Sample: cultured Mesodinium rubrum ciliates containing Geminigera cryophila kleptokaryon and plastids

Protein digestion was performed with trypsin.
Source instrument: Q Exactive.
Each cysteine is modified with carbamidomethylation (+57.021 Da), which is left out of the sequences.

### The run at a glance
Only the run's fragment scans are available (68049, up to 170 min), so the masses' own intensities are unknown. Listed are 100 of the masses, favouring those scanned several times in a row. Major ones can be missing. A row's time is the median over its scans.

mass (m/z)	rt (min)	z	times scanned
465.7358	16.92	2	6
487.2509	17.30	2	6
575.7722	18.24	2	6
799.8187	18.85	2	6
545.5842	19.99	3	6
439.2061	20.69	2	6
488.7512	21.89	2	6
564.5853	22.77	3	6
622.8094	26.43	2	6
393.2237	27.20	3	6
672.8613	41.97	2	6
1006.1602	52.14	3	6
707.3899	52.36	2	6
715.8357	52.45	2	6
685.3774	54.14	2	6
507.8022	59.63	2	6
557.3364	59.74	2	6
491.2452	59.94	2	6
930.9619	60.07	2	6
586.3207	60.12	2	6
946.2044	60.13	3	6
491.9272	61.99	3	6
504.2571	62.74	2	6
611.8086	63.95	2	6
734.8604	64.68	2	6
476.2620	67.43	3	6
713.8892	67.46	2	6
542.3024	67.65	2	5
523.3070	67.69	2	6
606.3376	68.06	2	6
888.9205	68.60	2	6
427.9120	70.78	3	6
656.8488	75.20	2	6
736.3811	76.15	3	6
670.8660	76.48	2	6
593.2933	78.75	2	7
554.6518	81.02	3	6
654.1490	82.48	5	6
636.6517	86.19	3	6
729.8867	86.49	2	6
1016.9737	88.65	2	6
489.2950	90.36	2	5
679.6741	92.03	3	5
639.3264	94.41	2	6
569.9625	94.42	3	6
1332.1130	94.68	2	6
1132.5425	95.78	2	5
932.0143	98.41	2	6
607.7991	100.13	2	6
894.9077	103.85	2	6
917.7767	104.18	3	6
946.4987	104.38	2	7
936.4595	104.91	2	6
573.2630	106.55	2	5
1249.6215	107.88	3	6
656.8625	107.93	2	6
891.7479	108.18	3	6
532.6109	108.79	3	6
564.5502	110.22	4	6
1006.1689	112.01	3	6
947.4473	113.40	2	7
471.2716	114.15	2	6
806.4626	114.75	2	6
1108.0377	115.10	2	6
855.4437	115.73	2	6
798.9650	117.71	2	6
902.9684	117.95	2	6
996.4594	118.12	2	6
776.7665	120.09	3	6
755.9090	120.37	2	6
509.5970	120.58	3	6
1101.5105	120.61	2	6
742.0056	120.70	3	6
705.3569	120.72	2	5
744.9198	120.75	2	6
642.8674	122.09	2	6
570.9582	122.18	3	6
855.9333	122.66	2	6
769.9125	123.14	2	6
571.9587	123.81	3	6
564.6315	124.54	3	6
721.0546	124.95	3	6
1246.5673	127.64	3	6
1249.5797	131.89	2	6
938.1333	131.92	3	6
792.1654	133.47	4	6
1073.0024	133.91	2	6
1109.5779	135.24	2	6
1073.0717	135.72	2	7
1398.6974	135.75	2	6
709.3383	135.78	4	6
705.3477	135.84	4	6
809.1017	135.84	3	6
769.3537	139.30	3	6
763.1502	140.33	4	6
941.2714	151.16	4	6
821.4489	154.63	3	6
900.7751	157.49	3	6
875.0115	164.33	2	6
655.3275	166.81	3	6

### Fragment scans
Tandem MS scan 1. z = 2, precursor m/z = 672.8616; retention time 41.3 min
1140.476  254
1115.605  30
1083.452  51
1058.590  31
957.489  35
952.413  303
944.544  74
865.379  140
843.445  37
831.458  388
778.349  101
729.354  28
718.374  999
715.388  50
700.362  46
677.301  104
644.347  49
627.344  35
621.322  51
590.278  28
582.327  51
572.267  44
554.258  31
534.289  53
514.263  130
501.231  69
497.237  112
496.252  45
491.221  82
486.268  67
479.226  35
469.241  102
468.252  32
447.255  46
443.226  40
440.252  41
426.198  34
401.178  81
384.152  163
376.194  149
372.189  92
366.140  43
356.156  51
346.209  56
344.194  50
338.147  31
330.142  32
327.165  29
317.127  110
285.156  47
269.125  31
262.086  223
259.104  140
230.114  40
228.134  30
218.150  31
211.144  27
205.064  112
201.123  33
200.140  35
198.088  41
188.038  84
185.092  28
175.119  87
Assigned peaks:
ion	m/z
y2	218.150
y4	346.209
y5	447.255
y6	534.289
y7	621.322
y8	718.374
y9	831.458
y10	944.544
y11	1058.590
y12	1115.605
b3	230.114
b5	401.178
b6	514.263
b7	627.344
y2-18	200.140
y2-17	201.123
y8-18	700.362
b4-18	269.125
b5-17	384.152
b6-18	496.252
b6-17	497.237
a6	486.268
internal PS	185.092
internal IP	211.144
internal NI	228.134
internal SGN	259.104
internal GNI	285.156
internal ASGN	330.142
internal SGNI	372.189
internal PSSTGA	501.231
Best candidate: AASGNIIPSSTGAAK
Chance of being right: 0.99
Also possible: none

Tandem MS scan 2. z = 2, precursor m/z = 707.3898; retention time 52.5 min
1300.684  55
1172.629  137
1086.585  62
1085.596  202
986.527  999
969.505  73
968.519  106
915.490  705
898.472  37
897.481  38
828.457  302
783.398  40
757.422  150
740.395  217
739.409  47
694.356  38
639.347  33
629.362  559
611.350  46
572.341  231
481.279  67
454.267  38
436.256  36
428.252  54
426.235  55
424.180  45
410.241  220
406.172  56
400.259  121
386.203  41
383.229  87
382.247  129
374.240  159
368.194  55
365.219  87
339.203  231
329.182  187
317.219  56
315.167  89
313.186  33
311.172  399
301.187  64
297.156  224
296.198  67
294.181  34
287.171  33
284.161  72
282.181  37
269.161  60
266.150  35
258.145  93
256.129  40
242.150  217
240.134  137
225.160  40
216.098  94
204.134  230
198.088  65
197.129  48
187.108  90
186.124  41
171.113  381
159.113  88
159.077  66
Assigned peaks:
ion	m/z
y2	204.134
y3	317.219
y4	374.240
y6	572.341
y7	629.362
y8	757.422
y9	828.457
y10	915.490
y11	986.527
y12	1085.596
y13	1172.629
y15	1300.684
b2	171.113
b3	242.150
b4	329.182
b5	428.252
y2-18	186.124
y2-17	187.108
y7-18	611.350
y8-18	739.409
y8-17	740.395
y10-18	897.481
y10-17	898.472
y11-18	968.519
y11-17	969.505
b4-18	311.172
b5-18	410.241
b6-18	481.279
b8-18	639.347
a4	301.187
internal AS	159.077
internal GAS-18	198.088
internal GAS	216.098
internal ASV-18	240.134
internal GPT	256.129
internal ASV	258.145
internal GASV	315.167
internal PTGLG	426.235
Best candidate: LGASVASAQGPTGLGK
Chance of being right: 0.99
Also possible: none

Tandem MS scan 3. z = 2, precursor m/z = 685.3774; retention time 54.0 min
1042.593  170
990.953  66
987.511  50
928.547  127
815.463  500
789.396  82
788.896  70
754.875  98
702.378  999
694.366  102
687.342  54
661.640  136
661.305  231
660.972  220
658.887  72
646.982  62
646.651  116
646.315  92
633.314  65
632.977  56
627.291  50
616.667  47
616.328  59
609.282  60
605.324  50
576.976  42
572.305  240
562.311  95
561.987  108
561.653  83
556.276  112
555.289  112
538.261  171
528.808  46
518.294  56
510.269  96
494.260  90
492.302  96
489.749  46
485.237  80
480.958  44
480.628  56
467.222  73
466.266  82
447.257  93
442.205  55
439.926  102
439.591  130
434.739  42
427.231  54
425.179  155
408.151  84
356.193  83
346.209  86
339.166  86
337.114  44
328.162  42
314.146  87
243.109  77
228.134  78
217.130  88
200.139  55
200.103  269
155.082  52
Assigned peaks:
ion	m/z
y4	346.209
y5	447.257
y6	518.294
y7	605.324
y8	702.378
y9	815.463
y10	928.547
y11	1042.593
b3	200.103
b4	328.162
b5	442.205
b6	555.289
y2-18	200.139
b5-17	425.179
b6-17	538.261
internal NI	228.134
internal QN	243.109
internal AQN	314.146
internal QNI	356.193
internal AQNI	427.231
internal PSATGA	485.237
Best candidate: GAAQNIIPSATGAAK
Chance of being right: 0.99
Also possible: none

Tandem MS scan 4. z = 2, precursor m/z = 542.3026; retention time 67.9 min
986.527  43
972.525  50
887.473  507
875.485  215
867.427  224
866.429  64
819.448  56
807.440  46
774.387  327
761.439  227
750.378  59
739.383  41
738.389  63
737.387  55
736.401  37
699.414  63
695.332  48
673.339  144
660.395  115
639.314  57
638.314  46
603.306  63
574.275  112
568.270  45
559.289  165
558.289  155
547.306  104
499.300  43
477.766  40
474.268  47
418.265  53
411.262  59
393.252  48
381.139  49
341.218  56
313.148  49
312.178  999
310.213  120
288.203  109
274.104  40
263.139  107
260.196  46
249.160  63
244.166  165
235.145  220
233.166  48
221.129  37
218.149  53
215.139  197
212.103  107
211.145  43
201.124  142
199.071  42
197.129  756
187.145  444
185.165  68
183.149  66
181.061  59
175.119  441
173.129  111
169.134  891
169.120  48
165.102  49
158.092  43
Assigned peaks:
ion	m/z
y1	175.119
y2	312.178
y4	574.275
y5	673.339
y6	774.387
y7	887.473
b2	197.129
b3	310.213
b4	411.262
y1-17	158.092
b4-18	393.252
a2	169.134
internal TV-28	173.129
internal IT-28	187.145
internal TV	201.124
internal IT	215.139
Best candidate: PVITVFDHR
Chance of being right: 0.99
Also possible: none

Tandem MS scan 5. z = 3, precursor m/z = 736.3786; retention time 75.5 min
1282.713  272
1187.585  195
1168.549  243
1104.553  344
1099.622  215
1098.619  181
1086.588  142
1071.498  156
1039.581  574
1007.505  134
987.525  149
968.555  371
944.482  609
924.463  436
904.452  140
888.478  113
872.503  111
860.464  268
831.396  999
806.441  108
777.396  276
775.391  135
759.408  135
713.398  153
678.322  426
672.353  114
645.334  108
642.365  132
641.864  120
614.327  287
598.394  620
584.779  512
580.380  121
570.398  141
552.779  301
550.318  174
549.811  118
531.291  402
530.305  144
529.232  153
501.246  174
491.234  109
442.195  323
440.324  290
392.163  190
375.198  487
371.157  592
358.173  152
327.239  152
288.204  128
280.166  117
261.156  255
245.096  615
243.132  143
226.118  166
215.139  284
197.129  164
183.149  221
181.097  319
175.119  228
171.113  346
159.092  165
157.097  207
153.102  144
Assigned peaks:
ion	m/z
y2	261.156
y3	375.198
y5	531.291
y6	678.322
y7	777.396
y8	924.463
y9	1071.498
y10	1168.549
y10^2	584.779
b3	327.239
b4	440.324
b6	598.394
b11	1039.581
y3-17	358.173
y6-64	614.327
y7-64	713.398
y8-64	860.464
y9-64	1007.505
y10-64	1104.553
y10-64^2	552.779
b6-18	580.380
a6	570.398
internal PSAD	371.157
internal PM[Oxidation]F	392.163
internal PSADA	442.195
internal PM[Oxidation]FV	491.234
Best candidate: KVVISAPSADAPM[Oxidation]FVM[Oxidation]GVNNK
Chance of being right: 0.99
Also possible: none

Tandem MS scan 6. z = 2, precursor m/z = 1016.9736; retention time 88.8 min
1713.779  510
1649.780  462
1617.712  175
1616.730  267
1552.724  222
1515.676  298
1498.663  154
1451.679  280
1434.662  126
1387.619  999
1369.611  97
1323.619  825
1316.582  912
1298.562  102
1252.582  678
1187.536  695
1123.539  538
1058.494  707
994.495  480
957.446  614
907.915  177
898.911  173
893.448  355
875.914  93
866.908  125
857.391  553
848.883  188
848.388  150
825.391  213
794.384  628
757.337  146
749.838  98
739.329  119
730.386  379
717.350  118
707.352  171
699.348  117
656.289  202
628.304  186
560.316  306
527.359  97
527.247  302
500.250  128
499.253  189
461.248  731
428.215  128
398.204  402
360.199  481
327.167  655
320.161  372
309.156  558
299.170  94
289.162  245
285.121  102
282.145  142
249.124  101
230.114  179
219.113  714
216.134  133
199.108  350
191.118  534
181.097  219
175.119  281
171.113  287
Assigned peaks:
ion	m/z
y1	175.119
y2	289.162
y3	360.199
y4	461.248
y5	560.316
y6	707.352
y7	794.384
y8	957.446
y9	1058.494
y10	1187.536
y11	1316.582
y12	1387.619
y13	1515.676
y14	1616.730
y15	1713.779
y15^2	857.391
y16^2	907.915
b2	219.113
b3	320.161
y7-64	730.386
y8-64	893.448
y9-64	994.495
y10-64	1123.539
y11-64	1252.582
y11-18	1298.562
y12-64	1323.619
y12-18	1369.611
y13-64	1451.679
y13-17	1498.663
y14-64	1552.724
y15-64	1649.780
y15-64^2	825.391
y15-18^2	848.388
y15-17^2	848.883
y16-64^2	875.914
y16-18^2	898.911
b5-18	500.250
b6-18	628.304
b7-18	699.348
a2	191.118
internal TP-28	171.113
internal TP-18	181.097
internal TP	199.108
internal TQ	230.114
internal FT	249.124
internal PTQ-18	309.156
internal PTQ	327.167
internal PTQA	398.204
internal TPTQ	428.215
internal PTQAE	527.247
internal PTQAEE	656.289
Best candidate: AFTPTQAEETYSM[Oxidation]VTANR
Chance of being right: 0.99
Also possible: none

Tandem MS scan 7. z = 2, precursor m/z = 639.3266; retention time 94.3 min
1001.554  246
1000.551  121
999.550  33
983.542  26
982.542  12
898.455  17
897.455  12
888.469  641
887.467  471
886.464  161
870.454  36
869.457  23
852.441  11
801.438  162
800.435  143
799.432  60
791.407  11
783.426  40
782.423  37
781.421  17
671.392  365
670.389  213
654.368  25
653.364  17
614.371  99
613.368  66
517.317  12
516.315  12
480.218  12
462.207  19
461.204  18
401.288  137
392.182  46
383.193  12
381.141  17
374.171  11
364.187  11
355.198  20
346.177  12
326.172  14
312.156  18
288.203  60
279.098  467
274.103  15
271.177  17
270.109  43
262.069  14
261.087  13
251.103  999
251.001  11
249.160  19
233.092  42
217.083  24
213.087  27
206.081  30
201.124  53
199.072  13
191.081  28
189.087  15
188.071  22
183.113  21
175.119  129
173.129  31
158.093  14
Assigned peaks:
ion	m/z
y1	175.119
y2	288.203
y3	401.288
y4	516.315
y5	613.368
y6	670.389
y7	799.432
y8	886.464
y9	999.550
b2	279.098
b3	392.182
y1-17	158.093
y2-17	271.177
y6-17	653.364
y7-18	781.421
b2-18	261.087
b3-18	374.171
b4-18	461.204
a2	251.103
a3	364.187
internal LS-28	173.129
internal LS-18	183.113
internal SQ[Deamidated]-28	189.087
internal SQ[Deamidated]-18	199.072
internal LS	201.124
internal PD	213.087
internal SQ[Deamidated]	217.083
internal GPD	270.109
internal SQ[Deamidated]G	274.103
internal PDI	326.172
internal GPDI	383.193
Best candidate: DYLSQ[Deamidated]GPDILR
Chance of being right: 0.99
Also possible: none

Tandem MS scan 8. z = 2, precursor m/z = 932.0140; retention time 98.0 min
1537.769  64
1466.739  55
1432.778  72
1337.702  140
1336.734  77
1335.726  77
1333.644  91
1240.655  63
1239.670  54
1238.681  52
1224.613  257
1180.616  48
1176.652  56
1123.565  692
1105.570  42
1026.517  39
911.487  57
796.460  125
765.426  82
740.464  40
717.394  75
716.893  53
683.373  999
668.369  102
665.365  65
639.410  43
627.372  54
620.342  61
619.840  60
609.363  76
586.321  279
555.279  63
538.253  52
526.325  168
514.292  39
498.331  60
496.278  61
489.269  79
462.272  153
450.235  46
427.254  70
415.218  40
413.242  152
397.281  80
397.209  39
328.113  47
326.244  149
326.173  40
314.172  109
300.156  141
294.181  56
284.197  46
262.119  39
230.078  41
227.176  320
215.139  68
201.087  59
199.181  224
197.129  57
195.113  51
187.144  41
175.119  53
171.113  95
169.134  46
Assigned peaks:
ion	m/z
y7	765.426
y10	1123.565
y12	1337.702
y13	1466.739
y14	1537.769
b2	227.176
b3	326.244
b4	397.281
b5	526.325
b6	627.372
b7	740.464
y10-18	1105.570
b6-18	609.363
a2	199.181
a5	498.331
internal LVA	284.197
internal VAE	300.156
internal EAL	314.172
internal LVAE	413.242
internal AETL	415.218
Best candidate: LLVAETLVCVFEALTGK
Chance of being right: 0.80
Also possible: none

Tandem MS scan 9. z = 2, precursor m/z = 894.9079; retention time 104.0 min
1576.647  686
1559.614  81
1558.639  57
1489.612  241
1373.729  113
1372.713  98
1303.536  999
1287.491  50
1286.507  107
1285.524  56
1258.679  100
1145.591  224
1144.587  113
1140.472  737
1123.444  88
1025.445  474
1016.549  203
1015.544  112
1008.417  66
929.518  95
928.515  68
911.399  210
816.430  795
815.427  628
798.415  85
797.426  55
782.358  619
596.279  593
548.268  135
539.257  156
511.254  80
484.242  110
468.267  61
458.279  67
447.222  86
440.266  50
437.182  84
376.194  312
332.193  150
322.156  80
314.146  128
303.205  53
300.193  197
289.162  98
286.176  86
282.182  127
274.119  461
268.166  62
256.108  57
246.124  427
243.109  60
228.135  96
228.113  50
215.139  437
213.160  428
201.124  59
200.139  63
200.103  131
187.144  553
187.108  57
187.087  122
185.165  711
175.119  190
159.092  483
Assigned peaks:
ion	m/z
y1	175.119
y2	289.162
y3	376.194
y4	539.257
y5	596.279
y6	782.358
y7	911.399
y8	1025.445
y9	1140.472
y10	1303.536
y11	1489.612
y12	1576.647
b2	213.160
b3	300.193
y8-17	1008.417
y9-17	1123.444
y10-18	1285.524
y10-17	1286.507
y12-18	1558.639
y12-17	1559.614
b3-18	282.182
a2	185.165
internal VS	187.108
internal SW-28	246.124
internal SW-18	256.108
internal SW	274.119
internal SWY	437.182
immonium W	159.092
Best candidate: LVSWYDNEWGYSNR
Chance of being right: 0.99
Also possible: none

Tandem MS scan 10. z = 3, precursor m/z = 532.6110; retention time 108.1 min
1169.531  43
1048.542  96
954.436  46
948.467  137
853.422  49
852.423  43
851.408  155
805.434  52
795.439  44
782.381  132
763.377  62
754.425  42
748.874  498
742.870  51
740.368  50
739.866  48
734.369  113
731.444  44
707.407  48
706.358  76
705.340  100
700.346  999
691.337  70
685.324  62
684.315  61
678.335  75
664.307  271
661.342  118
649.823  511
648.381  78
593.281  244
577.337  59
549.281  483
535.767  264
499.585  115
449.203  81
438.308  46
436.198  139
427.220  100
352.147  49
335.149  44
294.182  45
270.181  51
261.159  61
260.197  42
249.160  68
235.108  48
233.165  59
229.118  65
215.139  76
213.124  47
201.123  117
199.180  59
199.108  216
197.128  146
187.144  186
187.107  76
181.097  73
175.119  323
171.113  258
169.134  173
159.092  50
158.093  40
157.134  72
Assigned peaks:
ion	m/z
y1	175.119
y2	335.149
y3	436.198
y4	549.281
y5	664.307
y6	763.377
y9	1048.542
y10^2	593.281
y11^2	649.823
y12^2	700.346
y13^2	748.874
y13^3	499.585
b2	197.128
b7	734.369
y1-17	158.093
y12-18^2	691.337
y13-18^2	739.866
a2	169.134
a3	270.181
internal PT-28	171.113
internal PT-18	181.097
internal VS	187.107
internal TI-28	187.144
internal PT	199.108
internal DL-28	201.123
internal TI	215.139
internal DL	229.118
internal TID[Cation:Na]	352.147
internal PTID[Cation:Na]	449.203
y13-18^2 M+1	740.368
Best candidate: VPTIDVSVVDLTCR, carrying a sodium ion in place of a proton (+21.982 Da) at an undetermined site
Chance of being right: 0.90
Also possible: none

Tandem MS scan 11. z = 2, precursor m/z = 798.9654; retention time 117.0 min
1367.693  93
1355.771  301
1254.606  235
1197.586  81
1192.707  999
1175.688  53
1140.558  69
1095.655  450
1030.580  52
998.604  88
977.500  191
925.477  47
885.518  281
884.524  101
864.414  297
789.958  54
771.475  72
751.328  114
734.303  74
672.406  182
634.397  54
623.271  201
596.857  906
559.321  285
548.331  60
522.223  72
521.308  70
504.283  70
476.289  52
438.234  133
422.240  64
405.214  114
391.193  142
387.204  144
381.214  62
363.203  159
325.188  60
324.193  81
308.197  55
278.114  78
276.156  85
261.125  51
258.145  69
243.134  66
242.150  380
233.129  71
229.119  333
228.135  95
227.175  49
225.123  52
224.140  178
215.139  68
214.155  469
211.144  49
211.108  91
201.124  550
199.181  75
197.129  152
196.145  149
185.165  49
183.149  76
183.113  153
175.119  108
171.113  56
Assigned peaks:
ion	m/z
y1	175.119
y5	559.321
y6	672.406
y7	771.475
y8	885.518
y9	998.604
y10	1095.655
y10^2	548.331
y11	1192.707
y11^2	596.857
y12	1355.771
b2	242.150
b3	405.214
y11-17	1175.688
b2-18	224.140
b2-17	225.123
b3-18	387.204
a2	214.155
precursor-18^2	789.958
internal SL-18	183.113
internal PI-28	183.149
internal SL	201.124
internal PI	211.144
internal IN	228.135
internal YP-28	233.129
internal YP	261.125
internal PPI	308.197
internal PIN	325.188
internal PPIN	422.240
internal PPINV	521.308
internal PPINVL	634.397
Best candidate: QIYPPINVLPSLSR
Chance of being right: 0.99
Also possible: none

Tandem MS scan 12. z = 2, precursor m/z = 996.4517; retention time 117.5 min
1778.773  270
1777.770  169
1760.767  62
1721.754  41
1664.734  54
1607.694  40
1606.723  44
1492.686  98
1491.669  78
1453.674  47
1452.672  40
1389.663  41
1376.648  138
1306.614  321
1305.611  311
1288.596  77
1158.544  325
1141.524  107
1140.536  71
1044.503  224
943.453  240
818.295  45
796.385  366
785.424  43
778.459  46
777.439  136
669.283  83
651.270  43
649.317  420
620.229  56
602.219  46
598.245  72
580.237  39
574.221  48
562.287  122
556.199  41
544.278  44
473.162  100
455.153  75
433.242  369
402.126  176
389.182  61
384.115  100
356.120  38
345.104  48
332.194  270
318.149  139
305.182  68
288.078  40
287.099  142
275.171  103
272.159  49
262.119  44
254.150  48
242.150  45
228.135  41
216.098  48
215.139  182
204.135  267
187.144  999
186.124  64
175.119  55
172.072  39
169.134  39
Assigned peaks:
ion	m/z
y2	204.135
y3	275.171
y4	332.194
y5	433.242
y6	562.287
y7	649.317
y8	796.385
y9	943.453
y10	1044.503
y11	1158.544
y12	1305.611
y13	1376.648
y14	1491.669
y18	1777.770
b2	215.139
b3	272.159
y2-18	186.124
y6-18	544.278
y11-18	1140.536
y11-17	1141.524
y12-17	1288.596
b3-18	254.150
b7-18	598.245
b8-18	669.283
a2	187.144
internal GGG	172.072
internal NT	216.098
internal IGG	228.135
internal FN	262.119
internal GGGD	287.099
internal GGDD	345.104
y12 M+1	1306.614
y18 M+1	1778.773
Best candidate: TIGGGDDAFNTFFSETGAGK
Chance of being right: 0.99
Also possible: none

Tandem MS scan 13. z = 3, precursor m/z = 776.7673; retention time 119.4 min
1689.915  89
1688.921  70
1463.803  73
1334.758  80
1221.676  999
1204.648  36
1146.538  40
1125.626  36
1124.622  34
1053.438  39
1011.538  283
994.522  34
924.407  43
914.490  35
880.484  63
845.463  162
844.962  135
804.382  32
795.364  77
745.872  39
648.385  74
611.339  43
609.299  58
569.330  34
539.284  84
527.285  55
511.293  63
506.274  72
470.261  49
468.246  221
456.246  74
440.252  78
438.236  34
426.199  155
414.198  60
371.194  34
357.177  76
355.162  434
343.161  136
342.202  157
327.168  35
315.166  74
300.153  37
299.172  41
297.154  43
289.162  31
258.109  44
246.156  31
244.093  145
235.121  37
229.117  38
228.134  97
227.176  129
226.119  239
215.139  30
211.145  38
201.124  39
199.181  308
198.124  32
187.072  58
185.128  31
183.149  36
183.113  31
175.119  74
Assigned peaks:
ion	m/z
y1	175.119
y2	289.162
y5	648.385
y7	914.490
y8	1011.538
y8^2	506.274
y9	1124.622
y10	1221.676
y10^2	611.339
y11	1334.758
y12	1463.803
y14	1688.921
y14^2	844.962
y15^2	880.484
b2	227.176
b3	342.202
b5	470.261
b6	569.330
b10	994.522
b12	1204.648
a2	199.181
internal IP-28	183.149
internal DA	187.072
internal PQ-28	198.124
internal LD-28	201.124
internal IP	211.145
internal PQ	226.119
internal AGV	228.134
internal LD	229.117
internal PH	235.121
internal DAG	244.093
internal QE	258.109
internal APQ	297.154
internal AGVA	299.172
internal LDA	300.153
internal DAGV	343.161
internal PQE	355.162
internal LDAG	357.177
internal QEI	371.194
internal APQE	426.199
internal PQEI	468.246
y14^2 M+1	845.463
y9 M+1	1125.626
y14 M+1	1689.915
Best candidate: LLDAGVAPQEIPLPHEFLVNR
Chance of being right: 0.99
Also possible: none

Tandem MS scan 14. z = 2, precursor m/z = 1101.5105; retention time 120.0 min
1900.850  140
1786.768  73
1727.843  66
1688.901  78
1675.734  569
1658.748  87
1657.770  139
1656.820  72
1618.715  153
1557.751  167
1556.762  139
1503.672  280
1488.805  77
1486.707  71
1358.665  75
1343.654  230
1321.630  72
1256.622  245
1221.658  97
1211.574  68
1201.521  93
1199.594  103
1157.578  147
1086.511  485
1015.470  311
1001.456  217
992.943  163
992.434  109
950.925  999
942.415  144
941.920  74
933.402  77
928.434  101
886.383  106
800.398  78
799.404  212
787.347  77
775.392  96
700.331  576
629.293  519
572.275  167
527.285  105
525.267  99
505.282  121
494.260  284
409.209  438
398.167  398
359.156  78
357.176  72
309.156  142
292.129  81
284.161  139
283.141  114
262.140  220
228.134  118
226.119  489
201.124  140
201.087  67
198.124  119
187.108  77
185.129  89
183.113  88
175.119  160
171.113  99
Assigned peaks:
ion	m/z
y2	262.140
y3	409.209
y4	572.275
y5	629.293
y6	700.331
y7	799.404
y8	928.434
y9	1015.470
y10	1086.511
y11	1199.594
y12	1256.622
y13	1343.654
y14	1503.672
y15	1618.715
y16	1675.734
y18	1900.850
y18^2	950.925
y19^2	1001.456
b2	201.124
b5	527.285
y17-17	1786.768
y18-18^2	941.920
y18-17^2	942.415
y19-18^2	992.434
y19-17^2	992.943
b2-18	183.113
b3-18	284.161
internal GL	171.113
internal LA	185.129
internal PQ-28	198.124
internal PQ	226.119
internal VAG	228.134
internal PQG	283.141
internal AGY	292.129
internal EVAG	357.176
internal PQGD	398.167
Best candidate: LSTPQGDCSGLASEVAGYFDK
Chance of being right: 0.99
Also possible: none

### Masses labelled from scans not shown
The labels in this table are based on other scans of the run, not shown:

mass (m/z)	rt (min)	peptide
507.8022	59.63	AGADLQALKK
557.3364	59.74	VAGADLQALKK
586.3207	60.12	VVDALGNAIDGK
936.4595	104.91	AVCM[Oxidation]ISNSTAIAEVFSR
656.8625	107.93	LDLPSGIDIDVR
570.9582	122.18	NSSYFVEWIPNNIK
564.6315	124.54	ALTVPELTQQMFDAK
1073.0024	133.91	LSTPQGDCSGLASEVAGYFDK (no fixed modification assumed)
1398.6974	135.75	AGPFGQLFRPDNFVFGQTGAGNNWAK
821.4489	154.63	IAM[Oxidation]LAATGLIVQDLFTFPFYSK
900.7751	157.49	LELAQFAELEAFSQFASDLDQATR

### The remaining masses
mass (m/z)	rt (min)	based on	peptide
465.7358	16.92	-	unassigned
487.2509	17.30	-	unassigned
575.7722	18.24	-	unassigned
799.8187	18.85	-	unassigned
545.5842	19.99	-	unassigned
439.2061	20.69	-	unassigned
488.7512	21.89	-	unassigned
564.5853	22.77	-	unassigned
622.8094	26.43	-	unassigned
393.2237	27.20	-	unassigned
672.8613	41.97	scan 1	AASGNIIPSSTGAAK
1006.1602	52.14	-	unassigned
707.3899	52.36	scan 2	LGASVASAQGPTGLGK
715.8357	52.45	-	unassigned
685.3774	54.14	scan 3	GAAQNIIPSATGAAK
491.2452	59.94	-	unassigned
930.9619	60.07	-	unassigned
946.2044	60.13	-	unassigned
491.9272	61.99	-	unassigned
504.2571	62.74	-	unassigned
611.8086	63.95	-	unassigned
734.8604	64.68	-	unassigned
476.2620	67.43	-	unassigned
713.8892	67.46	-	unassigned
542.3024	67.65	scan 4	PVITVFDHR
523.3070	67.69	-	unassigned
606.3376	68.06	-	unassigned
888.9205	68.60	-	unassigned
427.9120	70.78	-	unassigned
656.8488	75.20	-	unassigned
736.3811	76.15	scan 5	KVVISAPSADAPM[Oxidation]FVM[Oxidation]GVNNK
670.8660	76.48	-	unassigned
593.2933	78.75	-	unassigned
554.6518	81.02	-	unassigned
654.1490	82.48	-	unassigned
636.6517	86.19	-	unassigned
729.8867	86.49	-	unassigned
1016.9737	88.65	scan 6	AFTPTQAEETYSM[Oxidation]VTANR
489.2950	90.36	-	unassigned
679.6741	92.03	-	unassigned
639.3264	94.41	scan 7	DYLSQ[Deamidated]GPDILR
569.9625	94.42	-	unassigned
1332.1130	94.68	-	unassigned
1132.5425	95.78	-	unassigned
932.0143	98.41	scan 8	LLVAETLVCVFEALTGK (uncertain)
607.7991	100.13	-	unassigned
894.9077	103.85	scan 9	LVSWYDNEWGYSNR
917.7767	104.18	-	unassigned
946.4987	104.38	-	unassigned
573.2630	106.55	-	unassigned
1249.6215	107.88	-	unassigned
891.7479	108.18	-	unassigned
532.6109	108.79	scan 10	VPTIDVSVVDLTCR and a sodium ion in place of a proton (+21.982 Da), position not fixed by the fragments
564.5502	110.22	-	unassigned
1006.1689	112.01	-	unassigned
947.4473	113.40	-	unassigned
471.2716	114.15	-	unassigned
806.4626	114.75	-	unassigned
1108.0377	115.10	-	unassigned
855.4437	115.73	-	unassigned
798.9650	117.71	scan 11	QIYPPINVLPSLSR
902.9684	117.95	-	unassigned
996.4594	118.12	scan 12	TIGGGDDAFNTFFSETGAGK
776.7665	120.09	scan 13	LLDAGVAPQEIPLPHEFLVNR
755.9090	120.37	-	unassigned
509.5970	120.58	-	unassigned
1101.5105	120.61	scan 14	LSTPQGDCSGLASEVAGYFDK
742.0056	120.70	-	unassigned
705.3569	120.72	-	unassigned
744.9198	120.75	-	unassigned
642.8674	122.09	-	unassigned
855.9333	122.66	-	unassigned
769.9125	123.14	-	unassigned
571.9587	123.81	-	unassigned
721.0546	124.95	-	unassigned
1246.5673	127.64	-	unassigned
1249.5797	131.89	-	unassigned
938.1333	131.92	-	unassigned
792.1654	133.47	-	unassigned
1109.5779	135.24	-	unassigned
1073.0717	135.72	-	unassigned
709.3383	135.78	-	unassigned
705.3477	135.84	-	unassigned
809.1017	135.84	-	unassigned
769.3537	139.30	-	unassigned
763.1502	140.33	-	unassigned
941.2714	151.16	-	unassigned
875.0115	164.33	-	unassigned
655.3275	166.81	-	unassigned